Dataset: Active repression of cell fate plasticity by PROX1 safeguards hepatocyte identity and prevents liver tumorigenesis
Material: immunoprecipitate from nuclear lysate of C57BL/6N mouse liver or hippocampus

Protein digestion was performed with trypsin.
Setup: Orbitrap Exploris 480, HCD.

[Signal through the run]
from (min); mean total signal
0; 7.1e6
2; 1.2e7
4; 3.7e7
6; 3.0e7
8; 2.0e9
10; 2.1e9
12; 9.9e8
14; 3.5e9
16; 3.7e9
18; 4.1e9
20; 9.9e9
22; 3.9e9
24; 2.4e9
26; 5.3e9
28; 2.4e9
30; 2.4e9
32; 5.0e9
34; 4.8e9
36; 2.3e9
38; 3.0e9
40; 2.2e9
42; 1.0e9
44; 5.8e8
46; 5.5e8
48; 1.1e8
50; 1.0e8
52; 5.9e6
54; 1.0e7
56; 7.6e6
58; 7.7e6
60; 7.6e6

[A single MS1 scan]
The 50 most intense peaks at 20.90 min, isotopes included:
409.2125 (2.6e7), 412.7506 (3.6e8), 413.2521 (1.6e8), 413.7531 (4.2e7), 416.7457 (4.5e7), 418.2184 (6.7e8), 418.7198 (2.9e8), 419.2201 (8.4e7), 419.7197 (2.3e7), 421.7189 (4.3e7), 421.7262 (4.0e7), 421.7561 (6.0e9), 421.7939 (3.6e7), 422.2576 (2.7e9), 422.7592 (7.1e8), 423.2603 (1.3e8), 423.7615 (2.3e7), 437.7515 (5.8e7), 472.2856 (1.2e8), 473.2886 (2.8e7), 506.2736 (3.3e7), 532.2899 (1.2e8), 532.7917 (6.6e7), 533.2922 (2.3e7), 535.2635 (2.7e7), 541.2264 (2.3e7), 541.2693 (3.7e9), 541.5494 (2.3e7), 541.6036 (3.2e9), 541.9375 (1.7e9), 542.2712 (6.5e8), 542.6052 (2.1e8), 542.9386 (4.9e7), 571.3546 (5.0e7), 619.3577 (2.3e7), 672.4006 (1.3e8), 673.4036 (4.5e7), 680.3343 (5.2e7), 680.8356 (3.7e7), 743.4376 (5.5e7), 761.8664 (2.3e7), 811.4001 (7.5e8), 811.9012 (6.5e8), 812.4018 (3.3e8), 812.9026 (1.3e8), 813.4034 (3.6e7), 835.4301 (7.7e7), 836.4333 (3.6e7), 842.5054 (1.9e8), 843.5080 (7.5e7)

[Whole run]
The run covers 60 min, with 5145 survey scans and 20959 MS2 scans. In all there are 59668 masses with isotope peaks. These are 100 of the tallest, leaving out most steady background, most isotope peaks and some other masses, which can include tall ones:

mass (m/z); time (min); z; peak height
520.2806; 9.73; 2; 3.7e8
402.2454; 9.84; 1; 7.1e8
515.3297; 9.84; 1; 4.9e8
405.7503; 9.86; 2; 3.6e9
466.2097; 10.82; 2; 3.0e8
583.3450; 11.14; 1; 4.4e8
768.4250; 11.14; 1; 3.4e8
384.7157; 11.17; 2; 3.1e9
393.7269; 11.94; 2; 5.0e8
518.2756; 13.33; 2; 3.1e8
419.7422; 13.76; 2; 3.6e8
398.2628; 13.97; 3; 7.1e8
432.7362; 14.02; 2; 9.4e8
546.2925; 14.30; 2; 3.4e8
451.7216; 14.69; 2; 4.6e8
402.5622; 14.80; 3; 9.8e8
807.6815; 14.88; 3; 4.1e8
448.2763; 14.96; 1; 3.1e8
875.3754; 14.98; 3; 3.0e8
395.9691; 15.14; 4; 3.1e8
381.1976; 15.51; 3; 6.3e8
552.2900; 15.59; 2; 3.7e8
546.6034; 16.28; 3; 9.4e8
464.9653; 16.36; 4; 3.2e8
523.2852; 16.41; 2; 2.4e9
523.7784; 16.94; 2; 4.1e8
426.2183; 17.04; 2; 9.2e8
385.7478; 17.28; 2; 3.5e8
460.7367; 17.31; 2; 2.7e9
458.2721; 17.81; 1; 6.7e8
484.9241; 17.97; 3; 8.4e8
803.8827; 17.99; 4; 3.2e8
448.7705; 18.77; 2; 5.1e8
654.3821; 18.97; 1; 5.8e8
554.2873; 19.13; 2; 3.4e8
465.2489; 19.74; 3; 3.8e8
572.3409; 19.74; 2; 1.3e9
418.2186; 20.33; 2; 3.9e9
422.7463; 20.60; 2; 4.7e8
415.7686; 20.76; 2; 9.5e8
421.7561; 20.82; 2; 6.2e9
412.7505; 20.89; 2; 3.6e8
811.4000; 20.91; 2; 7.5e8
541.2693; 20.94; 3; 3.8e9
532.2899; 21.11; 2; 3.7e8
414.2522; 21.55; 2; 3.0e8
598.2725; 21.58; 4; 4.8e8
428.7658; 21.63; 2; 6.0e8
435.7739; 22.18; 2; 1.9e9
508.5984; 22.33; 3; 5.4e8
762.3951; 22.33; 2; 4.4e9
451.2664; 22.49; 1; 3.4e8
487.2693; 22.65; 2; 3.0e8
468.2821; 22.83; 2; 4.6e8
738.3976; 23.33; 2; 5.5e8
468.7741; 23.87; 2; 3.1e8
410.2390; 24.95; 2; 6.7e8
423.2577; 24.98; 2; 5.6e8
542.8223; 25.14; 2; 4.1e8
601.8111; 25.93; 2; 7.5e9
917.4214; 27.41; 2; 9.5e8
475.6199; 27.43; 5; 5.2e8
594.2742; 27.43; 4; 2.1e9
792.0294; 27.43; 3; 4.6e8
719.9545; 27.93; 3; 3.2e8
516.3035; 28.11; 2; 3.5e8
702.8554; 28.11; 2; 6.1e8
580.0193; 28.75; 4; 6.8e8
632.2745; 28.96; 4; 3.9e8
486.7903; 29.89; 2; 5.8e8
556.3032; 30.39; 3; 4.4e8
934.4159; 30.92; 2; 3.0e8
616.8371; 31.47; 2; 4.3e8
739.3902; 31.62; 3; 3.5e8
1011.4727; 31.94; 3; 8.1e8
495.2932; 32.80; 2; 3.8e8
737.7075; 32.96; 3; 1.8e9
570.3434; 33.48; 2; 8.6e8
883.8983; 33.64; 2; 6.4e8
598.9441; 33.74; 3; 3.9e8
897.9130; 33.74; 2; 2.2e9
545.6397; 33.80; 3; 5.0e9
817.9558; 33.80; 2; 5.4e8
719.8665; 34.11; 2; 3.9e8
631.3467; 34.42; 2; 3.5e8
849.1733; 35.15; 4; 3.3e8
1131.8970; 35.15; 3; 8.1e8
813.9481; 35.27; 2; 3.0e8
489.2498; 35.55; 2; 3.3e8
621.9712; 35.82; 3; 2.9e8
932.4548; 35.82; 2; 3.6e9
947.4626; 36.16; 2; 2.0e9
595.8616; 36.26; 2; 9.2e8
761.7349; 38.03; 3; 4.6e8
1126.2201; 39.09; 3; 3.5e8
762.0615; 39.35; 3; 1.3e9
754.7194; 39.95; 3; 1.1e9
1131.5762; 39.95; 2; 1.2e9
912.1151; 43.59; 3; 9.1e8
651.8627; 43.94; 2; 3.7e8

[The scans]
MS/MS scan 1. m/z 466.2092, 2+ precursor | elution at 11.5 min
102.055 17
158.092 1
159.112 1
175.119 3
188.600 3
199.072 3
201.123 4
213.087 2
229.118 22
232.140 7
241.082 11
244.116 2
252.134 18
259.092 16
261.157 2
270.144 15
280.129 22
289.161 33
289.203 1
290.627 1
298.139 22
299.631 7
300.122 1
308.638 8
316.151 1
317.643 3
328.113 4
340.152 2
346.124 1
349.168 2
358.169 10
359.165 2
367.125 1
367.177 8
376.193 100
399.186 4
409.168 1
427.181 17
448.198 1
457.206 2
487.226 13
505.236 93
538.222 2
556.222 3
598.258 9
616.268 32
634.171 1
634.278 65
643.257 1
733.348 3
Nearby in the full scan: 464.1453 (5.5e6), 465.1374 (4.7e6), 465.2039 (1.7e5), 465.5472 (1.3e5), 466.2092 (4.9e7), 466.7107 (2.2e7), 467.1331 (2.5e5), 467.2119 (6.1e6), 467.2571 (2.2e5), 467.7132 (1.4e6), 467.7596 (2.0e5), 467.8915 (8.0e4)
Proposed sequence: [-17.0265]-QSVEESGGR
Posterior probability: 0.99
Assignments:
mz,ion
102.06,imm. E
158.09,y1-17
175.12,y1
188.60,y4^2
199.07,b2
201.12,internal-VE-28
229.12,internal-VE
232.14,y2
241.08,internal-EE-18
244.12,y5-18^2
259.09,internal-EE
270.14,a3
280.13,b3-18
289.16,y3
298.14,b3
308.64,y6-18^2
316.15,internal-SVE
317.64,y6^2
328.11,internal-EES-18
346.12,internal-EES
358.17,y7-18^2
359.17,y4-17
367.18,y7^2
376.19,y4
399.19,a4
409.17,b4-18
427.18,b4
457.21,prec-18^2
487.23,y5-18
505.24,y5
556.22,b5
616.27,y6-18
634.28,y6
643.26,b6
733.35,y7

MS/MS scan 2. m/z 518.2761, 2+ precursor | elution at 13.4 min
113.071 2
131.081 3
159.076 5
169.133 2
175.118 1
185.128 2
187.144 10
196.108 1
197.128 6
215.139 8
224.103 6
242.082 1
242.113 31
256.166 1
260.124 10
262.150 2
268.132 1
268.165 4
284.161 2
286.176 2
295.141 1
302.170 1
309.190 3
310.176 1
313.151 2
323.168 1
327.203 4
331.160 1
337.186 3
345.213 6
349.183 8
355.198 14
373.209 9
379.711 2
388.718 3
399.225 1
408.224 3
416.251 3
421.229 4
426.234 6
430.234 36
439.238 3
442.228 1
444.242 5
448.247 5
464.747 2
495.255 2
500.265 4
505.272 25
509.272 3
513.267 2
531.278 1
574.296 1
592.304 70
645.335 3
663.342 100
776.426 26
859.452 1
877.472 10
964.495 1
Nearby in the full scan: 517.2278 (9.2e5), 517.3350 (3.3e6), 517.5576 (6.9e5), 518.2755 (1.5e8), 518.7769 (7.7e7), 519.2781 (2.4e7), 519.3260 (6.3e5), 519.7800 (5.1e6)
Proposed sequence: ASTLASGVSSR
Posterior probability: 0.99
Assignments:
mz,ion
131.08,a2
159.08,b2
175.12,y1
185.13,internal-LA
187.14,internal-TL-28
197.13,internal-TL-18
215.14,internal-TL
242.11,b3-18
260.12,b3
262.15,y2
268.17,internal-TLA-18
284.16,internal-STL-18
286.18,internal-TLA
302.17,internal-STL
323.17,y7-18^2
331.16,internal-SGVS
345.21,a4
349.18,y3
355.20,b4-18
373.21,b4
379.71,y8-18^2
388.72,y8^2
416.25,a5
426.23,b5-18
430.23,y4-18
439.24,y9^2
444.24,b5
448.25,y4
505.27,y5
509.27,prec-18^2
513.27,b6-18
531.28,b6
574.30,y6-18
592.30,y6
645.34,y7-18
663.34,y7
776.43,y8
859.45,y9-18
877.47,y9
964.50,y10

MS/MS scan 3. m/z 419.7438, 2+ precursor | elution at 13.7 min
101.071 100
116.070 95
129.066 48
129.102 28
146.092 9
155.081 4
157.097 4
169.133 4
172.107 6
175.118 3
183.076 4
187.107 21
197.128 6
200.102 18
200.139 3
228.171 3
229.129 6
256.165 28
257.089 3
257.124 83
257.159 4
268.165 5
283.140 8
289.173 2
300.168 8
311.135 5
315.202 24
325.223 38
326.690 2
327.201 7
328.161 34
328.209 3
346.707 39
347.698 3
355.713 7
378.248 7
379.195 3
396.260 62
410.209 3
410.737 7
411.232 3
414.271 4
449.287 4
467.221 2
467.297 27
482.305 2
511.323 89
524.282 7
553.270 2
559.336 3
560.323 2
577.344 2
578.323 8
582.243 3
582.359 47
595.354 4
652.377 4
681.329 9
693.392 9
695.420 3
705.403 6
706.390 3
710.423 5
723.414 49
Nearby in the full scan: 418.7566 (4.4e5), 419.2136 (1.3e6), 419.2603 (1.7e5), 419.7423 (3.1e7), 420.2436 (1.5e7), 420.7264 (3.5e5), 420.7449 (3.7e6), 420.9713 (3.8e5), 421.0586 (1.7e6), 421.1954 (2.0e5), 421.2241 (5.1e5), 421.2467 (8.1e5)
Proposed sequence: GAQAPVKAP
Posterior probability: 0.99
Assignments:
mz,ion
101.07,a2
116.07,y1
129.07,b2
169.13,internal-PV-28
172.11,internal-AQ-28
187.11,y2
197.13,internal-PV
200.10,internal-AQ
200.14,internal-KA
228.17,internal-VK
229.13,a3
256.17,y5^2
257.12,b3
268.17,internal-APV
300.17,a4
311.14,b4-17
315.20,y3
325.22,internal-PVK
326.69,b7^2
328.16,b4
355.71,y7^2
396.26,y4-18
410.74,prec-18^2
411.23,prec-17^2
414.27,y4
511.32,y5
524.28,b6
582.36,y6
652.38,b7
693.39,y7-17
695.42,a8
705.40,b8-18
706.39,b8-17
710.42,y7
723.41,b8

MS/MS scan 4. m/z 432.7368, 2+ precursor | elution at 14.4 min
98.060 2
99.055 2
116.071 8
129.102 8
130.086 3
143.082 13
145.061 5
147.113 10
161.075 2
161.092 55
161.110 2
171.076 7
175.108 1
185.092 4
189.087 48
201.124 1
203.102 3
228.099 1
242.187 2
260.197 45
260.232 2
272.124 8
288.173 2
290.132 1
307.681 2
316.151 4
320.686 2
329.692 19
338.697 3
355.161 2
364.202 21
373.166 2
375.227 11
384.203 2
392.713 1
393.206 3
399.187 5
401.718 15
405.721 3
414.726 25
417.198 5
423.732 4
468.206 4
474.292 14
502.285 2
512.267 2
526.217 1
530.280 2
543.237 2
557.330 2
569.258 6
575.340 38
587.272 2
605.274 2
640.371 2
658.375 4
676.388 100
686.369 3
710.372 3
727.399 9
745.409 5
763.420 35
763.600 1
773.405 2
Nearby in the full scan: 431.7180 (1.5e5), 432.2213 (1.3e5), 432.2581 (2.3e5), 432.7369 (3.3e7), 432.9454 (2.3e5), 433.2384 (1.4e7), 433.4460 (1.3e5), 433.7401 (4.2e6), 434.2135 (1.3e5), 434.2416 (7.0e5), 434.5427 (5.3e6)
Proposed sequence: TSTTVDLK
Posterior probability: 0.99
Assignments:
mz,ion
129.10,y1-18
130.09,y1-17
147.11,y1
161.09,a2
171.08,b2-18
175.11,internal-TT-28
185.09,internal-TT-18
189.09,b2
201.12,internal-TV
203.10,internal-TT
242.19,y2-18
260.20,y2
272.12,b3-18
288.17,y5^2
290.13,b3
316.15,internal-TVD
329.69,y6-18^2
338.70,y6^2
375.23,y3
417.20,internal-TTVD
423.73,prec-18^2
474.29,y4
557.33,y5-18
575.34,y5
587.27,b6-18
605.27,b6
658.38,y6-18
676.39,y6
745.41,y7-18
763.42,y7

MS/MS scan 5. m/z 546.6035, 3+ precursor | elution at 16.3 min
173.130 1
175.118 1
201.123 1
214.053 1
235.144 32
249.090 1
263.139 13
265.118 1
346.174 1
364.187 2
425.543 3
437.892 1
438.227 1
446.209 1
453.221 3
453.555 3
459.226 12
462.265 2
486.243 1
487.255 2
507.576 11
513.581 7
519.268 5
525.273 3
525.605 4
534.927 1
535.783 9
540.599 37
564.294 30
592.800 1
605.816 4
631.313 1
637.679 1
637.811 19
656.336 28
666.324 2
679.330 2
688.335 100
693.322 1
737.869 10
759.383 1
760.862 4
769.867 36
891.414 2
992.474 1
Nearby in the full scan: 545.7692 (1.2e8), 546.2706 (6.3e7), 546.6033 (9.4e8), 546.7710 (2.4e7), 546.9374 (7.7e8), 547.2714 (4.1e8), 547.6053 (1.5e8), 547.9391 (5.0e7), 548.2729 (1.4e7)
Proposed sequence: VYTM[+15.9949]GPPREELSSR
Posterior probability: 0.99
Assignments:
mz,ion
173.13,internal-LS-28
175.12,y1
201.12,internal-LS
235.14,a2
249.09,internal-TM[+15.9949]
263.14,b2
265.12,internal-YT
346.17,b3-18
364.19,b3
425.54,y11^3
459.23,y12^3
462.27,y4
487.26,y8^2
513.58,y13^3
525.27,prec-64^3
525.61,prec-64^3+i
535.78,y9^2
540.60,prec-18^3
564.29,y10^2
605.82,y11-64^2
637.81,y11^2
656.34,y12-64^2
679.33,y12-18^2
688.34,y12^2
737.87,y13-64^2
760.86,y13-18^2
769.87,y13^2

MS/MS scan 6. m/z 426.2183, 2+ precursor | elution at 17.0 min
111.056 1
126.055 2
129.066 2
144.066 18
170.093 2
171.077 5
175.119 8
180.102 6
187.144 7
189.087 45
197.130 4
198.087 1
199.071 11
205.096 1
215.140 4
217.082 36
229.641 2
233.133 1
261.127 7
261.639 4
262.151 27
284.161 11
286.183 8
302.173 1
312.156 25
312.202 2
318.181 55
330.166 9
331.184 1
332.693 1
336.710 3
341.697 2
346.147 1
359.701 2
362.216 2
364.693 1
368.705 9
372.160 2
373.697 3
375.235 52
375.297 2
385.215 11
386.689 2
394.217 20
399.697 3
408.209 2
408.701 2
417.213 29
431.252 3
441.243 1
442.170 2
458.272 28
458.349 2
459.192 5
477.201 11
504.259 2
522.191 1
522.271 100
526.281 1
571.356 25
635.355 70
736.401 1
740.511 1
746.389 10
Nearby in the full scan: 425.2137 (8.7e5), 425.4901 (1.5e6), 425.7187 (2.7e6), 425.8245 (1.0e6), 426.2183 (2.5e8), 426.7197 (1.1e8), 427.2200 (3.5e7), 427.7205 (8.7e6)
Proposed sequence: DTLM[+15.9949]ISR
Posterior probability: 0.99
Assignments:
mz,ion
175.12,y1
187.14,internal-TL-28
189.09,a2
197.13,internal-TL-18
199.07,b2-18
215.14,internal-TL
217.08,b2
229.64,y4-64^2
233.13,internal-LM[+15.9949]-28
261.13,internal-LM[+15.9949]
261.64,y4^2
262.15,y2
286.18,y5-64^2
302.17,a3
312.16,b3-18
318.18,y5^2
330.17,b3
359.70,y6-18^2
368.71,y6^2
375.24,y3
394.22,prec-64^2
417.21,prec-18^2
458.27,y4-64
459.19,b4-18
477.20,b4
504.26,y4-18
522.27,y4
571.36,y5-64
635.36,y5
736.40,y6

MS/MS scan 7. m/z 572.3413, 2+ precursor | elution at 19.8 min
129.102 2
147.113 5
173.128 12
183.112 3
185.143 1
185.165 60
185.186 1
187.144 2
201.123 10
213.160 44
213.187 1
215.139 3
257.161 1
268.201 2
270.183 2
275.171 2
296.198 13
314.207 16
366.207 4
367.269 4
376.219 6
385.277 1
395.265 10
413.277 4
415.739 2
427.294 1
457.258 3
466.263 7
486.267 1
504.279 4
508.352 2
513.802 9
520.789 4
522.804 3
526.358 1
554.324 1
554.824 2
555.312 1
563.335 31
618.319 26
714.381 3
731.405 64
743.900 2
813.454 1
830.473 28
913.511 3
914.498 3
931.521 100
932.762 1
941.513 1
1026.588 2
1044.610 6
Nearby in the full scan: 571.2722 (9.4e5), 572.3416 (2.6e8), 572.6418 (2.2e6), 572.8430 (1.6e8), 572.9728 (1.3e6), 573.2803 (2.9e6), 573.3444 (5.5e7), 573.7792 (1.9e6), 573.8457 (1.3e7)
Proposed sequence: VLTVINQTQK
Posterior probability: 0.99
Assignments:
mz,ion
129.10,y1-18
147.11,y1
173.13,internal-TV-28
183.11,internal-TV-18
185.17,a2
187.14,internal-LT-28
201.12,internal-TV
213.16,b2
215.14,internal-LT
257.16,y2-18
275.17,y2
296.20,b3-18
314.21,b3
366.21,y6^2
376.22,y3
395.27,b4-18
413.28,b4
415.74,y7^2
427.29,internal-LTVI
457.26,y8-18^2
466.26,y8^2
486.27,y4-18
504.28,y4
508.35,b5-18
513.80,y9-18^2
522.80,y9^2
526.36,b5
563.34,prec-18^2
618.32,y5
714.38,y6-17
731.41,y6
813.45,y7-17
830.47,y7
913.51,y8-18
914.50,y8-17
931.52,y8
1026.59,y9-18
1044.61,y9

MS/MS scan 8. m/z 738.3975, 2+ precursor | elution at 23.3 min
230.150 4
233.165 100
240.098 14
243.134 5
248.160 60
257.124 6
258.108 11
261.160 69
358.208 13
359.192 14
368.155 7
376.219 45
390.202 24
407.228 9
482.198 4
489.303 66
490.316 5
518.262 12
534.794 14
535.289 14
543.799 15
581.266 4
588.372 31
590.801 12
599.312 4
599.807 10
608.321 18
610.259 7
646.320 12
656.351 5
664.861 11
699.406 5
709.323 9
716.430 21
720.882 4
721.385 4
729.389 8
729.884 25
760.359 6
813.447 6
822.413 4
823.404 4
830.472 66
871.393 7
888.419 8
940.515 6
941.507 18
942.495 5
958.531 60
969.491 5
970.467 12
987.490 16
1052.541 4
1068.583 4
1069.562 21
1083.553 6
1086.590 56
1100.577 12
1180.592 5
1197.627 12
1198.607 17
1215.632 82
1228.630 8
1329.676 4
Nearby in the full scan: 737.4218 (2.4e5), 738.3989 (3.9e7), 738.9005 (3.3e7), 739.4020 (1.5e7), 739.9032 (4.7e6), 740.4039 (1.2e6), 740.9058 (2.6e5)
Proposed sequence: FLEQQNQVLQTK
Posterior probability: 0.99
Assignments:
mz,ion
230.15,y2-18
233.17,a2
240.10,internal-EQ-18
243.13,internal-LE
248.16,y2
257.12,internal-QQ
258.11,internal-EQ
261.16,b2
358.21,y3-18
359.19,y3-17
376.22,y3
390.20,b3
407.23,y7-17^2
489.30,y4
518.26,b4
534.79,y9-18^2
535.29,y9-17^2
543.80,y9^2
588.37,y5
599.31,y10-18^2
599.81,y10-17^2
608.32,y10^2
646.32,b5
656.35,y11-17^2
664.86,y11^2
699.41,y6-17
716.43,y6
729.39,prec-18^2
729.88,prec-17^2
760.36,b6
813.45,y7-17
830.47,y7
871.39,b7-17
888.42,b7
940.52,y8-18
941.51,y8-17
958.53,y8
970.47,b8-17
987.49,b8
1068.58,y9-18
1069.56,y9-17
1083.55,b9-17
1086.59,y9
1100.58,b9
1197.63,y10-18
1198.61,y10-17
1215.63,y10
1228.63,b10
1329.68,b11

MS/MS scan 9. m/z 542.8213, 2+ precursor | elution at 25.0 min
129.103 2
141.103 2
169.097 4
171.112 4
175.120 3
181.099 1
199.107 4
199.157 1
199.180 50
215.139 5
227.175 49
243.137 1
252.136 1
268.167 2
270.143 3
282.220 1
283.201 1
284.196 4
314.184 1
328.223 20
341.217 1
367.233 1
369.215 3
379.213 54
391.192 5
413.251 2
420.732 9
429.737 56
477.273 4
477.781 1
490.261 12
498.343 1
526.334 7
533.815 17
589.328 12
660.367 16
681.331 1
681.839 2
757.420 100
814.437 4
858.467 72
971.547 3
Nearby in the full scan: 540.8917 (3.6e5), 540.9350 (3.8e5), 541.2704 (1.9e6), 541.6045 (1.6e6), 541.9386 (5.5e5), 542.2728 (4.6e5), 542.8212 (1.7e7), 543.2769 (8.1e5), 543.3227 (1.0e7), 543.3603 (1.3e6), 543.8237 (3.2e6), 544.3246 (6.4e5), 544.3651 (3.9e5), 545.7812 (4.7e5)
Proposed sequence: LITPAVVSER
Posterior probability: 0.99
Assignments:
mz,ion
141.10,internal-PA-28
169.10,internal-PA
171.11,internal-AV
175.12,y1
181.10,internal-TP-18
199.11,internal-TP
199.18,a2
215.14,internal-IT
227.18,b2
252.14,internal-TPA-18
268.17,internal-PAV
270.14,internal-TPA
328.22,b3
367.23,internal-PAVV
369.22,internal-TPAV
379.21,y7^2
391.19,y3
420.73,y8-18^2
429.74,y8^2
477.27,y9-18^2
490.26,y4
533.82,prec-18^2
589.33,y5
660.37,y6
757.42,y7
858.47,y8
971.55,y9

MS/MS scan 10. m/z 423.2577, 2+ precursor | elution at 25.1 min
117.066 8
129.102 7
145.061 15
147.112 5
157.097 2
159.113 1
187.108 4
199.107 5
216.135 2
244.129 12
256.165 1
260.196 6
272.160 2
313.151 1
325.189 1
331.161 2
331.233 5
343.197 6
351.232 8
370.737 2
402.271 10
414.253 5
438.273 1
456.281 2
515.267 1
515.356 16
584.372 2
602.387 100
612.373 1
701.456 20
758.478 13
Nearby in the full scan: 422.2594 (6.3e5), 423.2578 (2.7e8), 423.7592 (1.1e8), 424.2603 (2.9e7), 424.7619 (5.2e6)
Proposed sequence: SGVSLAALK
Posterior probability: 0.99
Assignments:
mz,ion
117.07,a2
129.10,y1-18
145.06,b2
147.11,y1
157.10,internal-GV
159.11,internal-VS-28
187.11,internal-VS
216.14,a3
244.13,b3
256.17,internal-LAA
260.20,y2
272.16,internal-SLA
313.15,b4-18
331.16,b4
331.23,y3
343.20,internal-SLAA
351.23,y7^2
370.74,y8-18^2
402.27,y4
414.25,prec-18^2
515.36,y5
584.37,y6-18
602.39,y6
701.46,y7
758.48,y8

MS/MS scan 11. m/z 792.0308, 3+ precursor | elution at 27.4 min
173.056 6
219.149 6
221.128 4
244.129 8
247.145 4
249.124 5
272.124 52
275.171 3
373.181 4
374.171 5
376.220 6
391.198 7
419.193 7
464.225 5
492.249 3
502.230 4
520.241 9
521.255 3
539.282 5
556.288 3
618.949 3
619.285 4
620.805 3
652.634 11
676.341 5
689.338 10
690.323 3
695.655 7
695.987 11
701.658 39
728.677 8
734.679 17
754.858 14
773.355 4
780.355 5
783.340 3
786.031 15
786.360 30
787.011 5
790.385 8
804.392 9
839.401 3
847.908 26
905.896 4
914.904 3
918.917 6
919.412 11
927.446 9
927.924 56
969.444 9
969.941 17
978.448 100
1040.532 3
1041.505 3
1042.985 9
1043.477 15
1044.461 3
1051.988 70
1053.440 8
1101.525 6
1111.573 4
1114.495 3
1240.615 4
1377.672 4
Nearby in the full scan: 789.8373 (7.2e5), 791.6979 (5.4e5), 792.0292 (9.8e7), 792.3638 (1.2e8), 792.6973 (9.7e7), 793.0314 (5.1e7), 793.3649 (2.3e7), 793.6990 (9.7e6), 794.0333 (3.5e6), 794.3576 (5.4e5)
Proposed sequence: GDVFTC[+57.0215]SVMHEALHNHYTQK
Posterior probability: 0.99
Assignments:
mz,ion
173.06,b2
219.15,internal-VF-28
221.13,internal-FT-28
244.13,a3
247.15,internal-VF
249.12,internal-FT
272.12,b3
275.17,y2
376.22,y3
391.20,a4
419.19,b4
464.23,y7^2
492.25,a5
502.23,b5-18
520.24,b5
539.28,y4
556.29,y9^2
620.81,y10^2
676.34,y5
689.34,y11^2
701.66,y17^3
734.68,y18^3
754.86,y12^2
773.36,y6-17
786.03,prec-18^3
786.36,prec-17^3
790.39,y6
804.39,y13^2
839.40,y14-17^2
847.91,y14^2
918.92,y15-18^2
919.41,y15-17^2
927.45,y7
927.92,y15^2
969.44,y16-18^2
969.94,y16-17^2
978.45,y16^2
1040.53,y8
1042.99,y17-18^2
1043.48,y17-17^2
1051.99,y17^2
1101.53,y18^2
1111.57,y9
1114.50,b19^2
1240.62,y10
1377.67,y11

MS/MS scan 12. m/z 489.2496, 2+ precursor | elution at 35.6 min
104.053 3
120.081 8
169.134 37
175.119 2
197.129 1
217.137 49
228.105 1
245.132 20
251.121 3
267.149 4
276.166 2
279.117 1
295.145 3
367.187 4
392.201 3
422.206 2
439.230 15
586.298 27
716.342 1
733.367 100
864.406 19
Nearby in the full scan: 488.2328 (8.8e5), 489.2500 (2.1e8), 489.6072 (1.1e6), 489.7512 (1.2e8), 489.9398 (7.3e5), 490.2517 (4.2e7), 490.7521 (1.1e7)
Proposed sequence: LMFFYTR
Posterior probability: 0.99
Assignments:
mz,ion
104.05,imm. M
120.08,imm. F
175.12,y1
217.14,a2
245.13,b2
251.12,internal-MF-28
267.15,internal-FF-28
276.17,y2
279.12,internal-MF
295.15,internal-FF
367.19,y5^2
392.20,b3
422.21,y3-17
439.23,y3
586.30,y4
716.34,y5-17
733.37,y5
864.41,y6

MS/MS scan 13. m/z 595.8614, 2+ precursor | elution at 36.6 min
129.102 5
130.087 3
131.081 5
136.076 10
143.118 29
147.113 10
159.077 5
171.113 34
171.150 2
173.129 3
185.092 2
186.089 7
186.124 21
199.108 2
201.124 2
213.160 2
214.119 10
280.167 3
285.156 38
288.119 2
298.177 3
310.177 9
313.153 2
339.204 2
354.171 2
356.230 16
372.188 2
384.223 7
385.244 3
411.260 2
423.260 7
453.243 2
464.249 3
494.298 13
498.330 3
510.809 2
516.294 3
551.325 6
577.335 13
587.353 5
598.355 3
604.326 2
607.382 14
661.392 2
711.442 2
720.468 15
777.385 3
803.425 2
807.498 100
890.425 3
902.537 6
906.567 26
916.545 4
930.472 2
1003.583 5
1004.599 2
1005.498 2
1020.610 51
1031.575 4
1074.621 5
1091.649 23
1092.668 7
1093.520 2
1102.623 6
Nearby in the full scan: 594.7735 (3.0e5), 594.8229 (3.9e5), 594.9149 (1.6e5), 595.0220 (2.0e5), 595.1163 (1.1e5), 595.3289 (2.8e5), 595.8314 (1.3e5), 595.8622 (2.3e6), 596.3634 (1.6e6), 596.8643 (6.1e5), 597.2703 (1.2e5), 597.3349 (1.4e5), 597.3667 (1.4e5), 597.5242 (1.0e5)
Proposed sequence: VANVSLLALYK
Posterior probability: 0.99
Assignments:
mz,ion
129.10,y1-18
130.09,y1-17
136.08,imm. Y
143.12,a2
147.11,y1
171.11,b2
173.13,internal-SL-28
186.09,internal-AN
186.12,internal-NV-28
201.12,internal-SL
214.12,internal-NV
285.16,b3
310.18,y2
356.23,a4
372.19,internal-ANVS
384.22,b4
385.24,internal-SLLA
423.26,y3
453.24,b5-18
494.30,y4
510.81,y9^2
587.35,prec-17^2
607.38,y5
720.47,y6
807.50,y7
906.57,y8
1003.58,y9-17
1020.61,y9
1074.62,y10-17
1091.65,y10

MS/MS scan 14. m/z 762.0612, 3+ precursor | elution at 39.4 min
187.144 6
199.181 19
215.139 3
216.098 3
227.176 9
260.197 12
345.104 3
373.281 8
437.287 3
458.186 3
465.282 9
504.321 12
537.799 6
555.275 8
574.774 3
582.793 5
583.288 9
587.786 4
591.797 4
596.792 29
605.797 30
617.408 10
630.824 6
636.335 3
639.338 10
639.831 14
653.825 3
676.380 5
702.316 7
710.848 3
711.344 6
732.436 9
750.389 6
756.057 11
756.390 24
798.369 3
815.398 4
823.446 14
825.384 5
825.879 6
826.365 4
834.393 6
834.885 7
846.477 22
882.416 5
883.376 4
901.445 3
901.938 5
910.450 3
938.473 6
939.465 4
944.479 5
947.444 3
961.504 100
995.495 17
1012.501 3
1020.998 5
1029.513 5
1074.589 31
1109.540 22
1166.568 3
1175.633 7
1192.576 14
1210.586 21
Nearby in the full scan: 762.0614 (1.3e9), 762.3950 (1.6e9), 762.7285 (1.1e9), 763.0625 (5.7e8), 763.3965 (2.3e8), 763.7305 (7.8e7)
Proposed sequence: IITHPNFN[+0.9840]GNTLDNDIMLIK
Posterior probability: 0.99
Assignments:
mz,ion
187.14,y3^2
199.18,a2
215.14,internal-IT
216.10,internal-NT
227.18,b2
260.20,y2
345.10,internal-DND
373.28,y3
437.29,a4
458.19,internal-LDND
465.28,b4
504.32,y4
537.80,y9^2
555.28,b10^2
596.79,b11-18^2
605.80,b11^2
617.41,y5
636.34,y11-18^2
653.83,b12-17^2
676.38,b6
710.85,b13-18^2
711.34,b13-17^2
732.44,y6
756.06,prec-18^3
756.39,prec-17^3
823.45,b7
825.38,b15-18^2
825.88,b15-17^2
834.39,b15^2
846.48,y7
882.42,b16-17^2
901.45,y16-18^2
901.94,y16-17^2
910.45,y16^2
938.47,b8
944.48,y8-17
947.44,b17-18^2
961.50,y8
995.50,b9
1021.00,y18-17^2
1074.59,y9
1109.54,b10
1175.63,y10
1192.58,b11-18
1210.59,b11

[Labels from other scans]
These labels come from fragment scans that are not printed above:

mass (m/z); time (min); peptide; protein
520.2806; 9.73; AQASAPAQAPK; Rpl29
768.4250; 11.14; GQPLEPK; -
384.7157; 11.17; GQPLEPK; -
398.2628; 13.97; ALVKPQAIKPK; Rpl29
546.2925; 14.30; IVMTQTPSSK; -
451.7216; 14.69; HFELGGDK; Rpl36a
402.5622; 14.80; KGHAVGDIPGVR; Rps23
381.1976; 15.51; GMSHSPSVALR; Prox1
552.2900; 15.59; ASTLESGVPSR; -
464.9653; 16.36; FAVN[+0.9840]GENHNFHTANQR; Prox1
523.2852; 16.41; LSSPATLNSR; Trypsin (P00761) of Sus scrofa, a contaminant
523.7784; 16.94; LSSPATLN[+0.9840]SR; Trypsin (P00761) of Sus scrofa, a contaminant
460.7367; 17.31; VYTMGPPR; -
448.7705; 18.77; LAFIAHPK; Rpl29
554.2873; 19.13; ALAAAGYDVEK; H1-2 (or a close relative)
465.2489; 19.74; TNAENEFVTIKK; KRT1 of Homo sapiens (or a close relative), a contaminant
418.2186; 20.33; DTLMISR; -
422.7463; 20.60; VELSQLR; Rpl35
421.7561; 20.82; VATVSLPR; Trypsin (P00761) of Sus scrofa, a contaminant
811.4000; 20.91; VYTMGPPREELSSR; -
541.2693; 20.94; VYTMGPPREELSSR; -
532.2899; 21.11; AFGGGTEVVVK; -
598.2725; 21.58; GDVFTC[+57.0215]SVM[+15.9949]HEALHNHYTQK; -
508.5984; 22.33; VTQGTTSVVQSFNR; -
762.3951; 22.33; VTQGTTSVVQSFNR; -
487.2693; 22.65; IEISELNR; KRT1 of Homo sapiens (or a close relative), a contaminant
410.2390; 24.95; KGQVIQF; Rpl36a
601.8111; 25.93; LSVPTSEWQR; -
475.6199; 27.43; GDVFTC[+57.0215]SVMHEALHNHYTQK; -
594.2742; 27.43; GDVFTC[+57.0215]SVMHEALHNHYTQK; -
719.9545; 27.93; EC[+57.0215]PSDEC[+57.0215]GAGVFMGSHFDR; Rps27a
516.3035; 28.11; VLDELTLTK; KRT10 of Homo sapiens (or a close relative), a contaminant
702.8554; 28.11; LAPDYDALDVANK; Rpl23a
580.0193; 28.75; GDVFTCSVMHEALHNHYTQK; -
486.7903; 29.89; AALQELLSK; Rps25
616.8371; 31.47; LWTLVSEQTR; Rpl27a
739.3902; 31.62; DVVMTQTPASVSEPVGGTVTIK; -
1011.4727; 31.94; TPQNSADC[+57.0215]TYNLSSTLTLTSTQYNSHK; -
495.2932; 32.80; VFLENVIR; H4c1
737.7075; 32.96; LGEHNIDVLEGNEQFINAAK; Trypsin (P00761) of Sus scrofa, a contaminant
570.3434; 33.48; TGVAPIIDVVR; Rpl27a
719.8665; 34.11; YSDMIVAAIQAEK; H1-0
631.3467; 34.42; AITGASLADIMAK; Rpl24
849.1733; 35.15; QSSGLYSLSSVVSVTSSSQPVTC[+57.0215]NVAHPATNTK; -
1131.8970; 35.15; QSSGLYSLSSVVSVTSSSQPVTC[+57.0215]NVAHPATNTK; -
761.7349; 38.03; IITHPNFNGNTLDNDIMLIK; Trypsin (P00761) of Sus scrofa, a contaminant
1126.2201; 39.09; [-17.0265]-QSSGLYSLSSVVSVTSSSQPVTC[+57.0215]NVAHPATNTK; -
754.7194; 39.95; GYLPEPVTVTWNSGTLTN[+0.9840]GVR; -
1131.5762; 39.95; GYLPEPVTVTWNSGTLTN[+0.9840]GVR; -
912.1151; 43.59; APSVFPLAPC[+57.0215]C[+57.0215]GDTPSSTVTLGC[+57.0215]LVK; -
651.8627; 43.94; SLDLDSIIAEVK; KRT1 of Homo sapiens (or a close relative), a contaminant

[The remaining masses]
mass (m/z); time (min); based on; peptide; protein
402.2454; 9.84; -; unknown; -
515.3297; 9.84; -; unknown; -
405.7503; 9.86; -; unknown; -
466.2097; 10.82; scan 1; [-17.0265]-QSVEESGGR; -
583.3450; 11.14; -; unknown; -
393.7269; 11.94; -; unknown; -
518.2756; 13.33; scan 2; ASTLASGVSSR; -
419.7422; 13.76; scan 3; GAQAPVKAP; Rpl29
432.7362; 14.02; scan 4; TSTTVDLK; -
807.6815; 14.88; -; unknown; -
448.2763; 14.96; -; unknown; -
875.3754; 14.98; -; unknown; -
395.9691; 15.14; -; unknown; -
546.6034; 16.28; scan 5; VYTM[+15.9949]GPPREELSSR; -
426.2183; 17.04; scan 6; DTLM[+15.9949]ISR; -
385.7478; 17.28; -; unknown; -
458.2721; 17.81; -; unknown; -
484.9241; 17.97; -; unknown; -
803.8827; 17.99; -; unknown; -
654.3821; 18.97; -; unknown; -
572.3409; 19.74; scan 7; VLTVINQTQK; Rpl35
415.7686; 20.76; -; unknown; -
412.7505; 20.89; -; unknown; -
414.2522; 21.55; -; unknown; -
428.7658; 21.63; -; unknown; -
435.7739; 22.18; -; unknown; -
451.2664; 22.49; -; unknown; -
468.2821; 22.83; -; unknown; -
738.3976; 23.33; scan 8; FLEQQNQVLQTK; KRT1 of Homo sapiens (or a close relative), a contaminant
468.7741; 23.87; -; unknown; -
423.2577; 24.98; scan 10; SGVSLAALK; H1-2 (or a close relative)
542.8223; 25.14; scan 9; LITPAVVSER; Rps25
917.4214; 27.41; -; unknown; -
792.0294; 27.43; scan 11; GDVFTC[+57.0215]SVMHEALHNHYTQK; -
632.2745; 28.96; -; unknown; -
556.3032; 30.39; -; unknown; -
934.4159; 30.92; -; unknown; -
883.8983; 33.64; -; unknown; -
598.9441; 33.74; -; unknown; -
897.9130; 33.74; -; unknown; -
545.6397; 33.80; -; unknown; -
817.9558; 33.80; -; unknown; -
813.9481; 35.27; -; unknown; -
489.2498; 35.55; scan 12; LMFFYTR; Prox1
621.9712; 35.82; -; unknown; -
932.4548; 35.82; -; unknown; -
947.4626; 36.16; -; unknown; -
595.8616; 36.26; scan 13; VANVSLLALYK; Rps23
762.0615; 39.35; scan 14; IITHPNFN[+0.9840]GNTLDNDIMLIK; Trypsin (P00761) of Sus scrofa, a contaminant

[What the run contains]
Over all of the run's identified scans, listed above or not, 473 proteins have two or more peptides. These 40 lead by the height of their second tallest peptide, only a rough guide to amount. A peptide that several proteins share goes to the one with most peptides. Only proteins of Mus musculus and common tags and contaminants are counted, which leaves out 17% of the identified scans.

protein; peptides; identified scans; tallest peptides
Trypsin (P00761, Sus scrofa), a common contaminant; 22; 139; 6.2e9 2.4e9 1.8e9
Small ribosomal subunit protein uS12 (Rps23, P62267); 17; 36; 9.8e8 9.2e8 2.0e8
Large ribosomal subunit protein eL29 (Rpl29, P47915); 15; 39; 7.1e8 5.1e8 3.7e8
Large ribosomal subunit protein uL29 (Rpl35, Q6ZWV7); 10; 37; 1.3e9 4.7e8 2.0e8
Large ribosomal subunit protein eL42 (Rpl36a, P83882); 12; 38; 6.7e8 4.6e8 9.9e7
Histone H1.2 (H1-2, P15864); 23; 59; 5.6e8 4.3e8 3.4e8
Large ribosomal subunit protein uL15 (Rpl27a, P14115); 16; 45; 8.6e8 4.3e8 1.8e8
Small ribosomal subunit protein eS25 (Rps25, P62852); 9; 19; 5.8e8 4.1e8 1.1e8
Keratin, type II cytoskeletal 1 (KRT1, P04264, Homo sapiens), a common contaminant; 44; 209; 5.5e8 3.8e8 3.7e8
Keratin, type I cytoskeletal 10 (KRT10, P13645, Homo sapiens), a common contaminant; 39; 165; 4.4e8 3.5e8 2.5e8
Prospero homeobox protein 1 (Prox1, P48437); 86; 298; 6.3e8 3.3e8 3.2e8
Large ribosomal subunit protein eL24 (Rpl24, Q8BP67); 16; 35; 3.5e8 2.8e8 1.6e8
Histone H1.4 (H1-4, P43274); 9; 22; 3.1e8 2.8e8 1.4e8
Large ribosomal subunit protein uL23 (Rpl23a, P62751); 22; 53; 6.1e8 2.7e8 1.5e8
Histone H4 (H4c1, P62806); 12; 24; 3.8e8 2.6e8 2.1e8
Small ribosomal subunit protein eS24 (Rps24, P62849); 10; 42; 2.8e8 2.4e8 1.3e8
Uncharacterized protein C11orf98 homolog (Q9D937); 12; 43; 2.7e8 2.0e8 1.2e8
Histone H1.0 (H1-0, P10922); 9; 37; 3.9e8 2.0e8 1.9e8
Keratin, type I cytoskeletal 18 (Krt18, P05784); 34; 80; 1.8e8 1.7e8 6.4e7
Large ribosomal subunit protein eL32 (Rpl32, P62911); 16; 40; 1.8e8 1.7e8 1.5e8
Histone H2A type 1-B (H2ac4, C0HKE1) (or a close relative); 7; 14; 3.3e8 1.6e8 3.1e7
Small ribosomal subunit protein uS13 (Rps18, P62270); 15; 41; 2.1e8 1.4e8 1.3e8
Large ribosomal subunit protein uL22 (Rpl17, Q9CPR4); 16; 48; 1.8e8 1.2e8 9.1e7
Large ribosomal subunit protein eL13 (Rpl13, P47963); 14; 27; 1.5e8 1.2e8 8.3e7
Small ribosomal subunit protein eS17 (Rps17, P63276); 17; 66; 2.5e8 1.1e8 9.3e7
Small ribosomal subunit protein uS19 (Rps15, P62843); 10; 27; 1.7e8 1.1e8 1.0e7
Histone H3.3 (H3-3a, P84244) (or a close relative); 5; 15; 2.0e8 1.1e8 4.7e7
Histone H2B type 1-C/E/G (H2bc4, Q6ZWY9) (or a close relative); 9; 23; 3.2e8 9.9e7 5.9e7
Histone-binding protein RBBP4 (Rbbp4, Q60972); 18; 33; 1.2e8 8.9e7 5.7e7
Small ribosomal subunit protein uS17 (Rps11, P62281); 12; 34; 1.3e8 8.7e7 7.3e7
Small ribosomal subunit protein uS14 (Rps29, P62274); 4; 8; 9.9e7 7.9e7 1.4e7
Actin, cytoplasmic 2 (Actg1, P63260); 21; 62; 9.1e7 7.7e7 7.5e7
Keratin, type I cytoskeletal 9 (KRT9, P35527, Homo sapiens), a common contaminant; 34; 95; 1.1e8 7.6e7 4.9e7
Large ribosomal subunit protein uL16 (Rpl10, Q6ZWV3); 15; 24; 8.6e7 7.3e7 4.7e7
Keratin, type II cytoskeletal 8 (Krt8, P11679); 46; 107; 1.4e8 7.2e7 5.0e7
Small ribosomal subunit protein eS8 (Rps8, P62242); 12; 23; 7.3e7 7.2e7 5.5e7
Nucleolar protein 16 (Nop16, Q9CPT5); 16; 44; 8.4e7 6.6e7 5.8e7
Large ribosomal subunit protein eL43 (Rpl37a, P61514); 7; 26; 1.2e8 6.1e7 4.8e7
Small ribosomal subunit protein eS6 (Rps6, P62754); 16; 31; 5.9e7 5.9e7 3.5e7
Keratin, type II cytoskeletal 2 epidermal (KRT2, P35908, Homo sapiens), a common contaminant; 40; 70; 7.4e7 5.7e7 5.6e7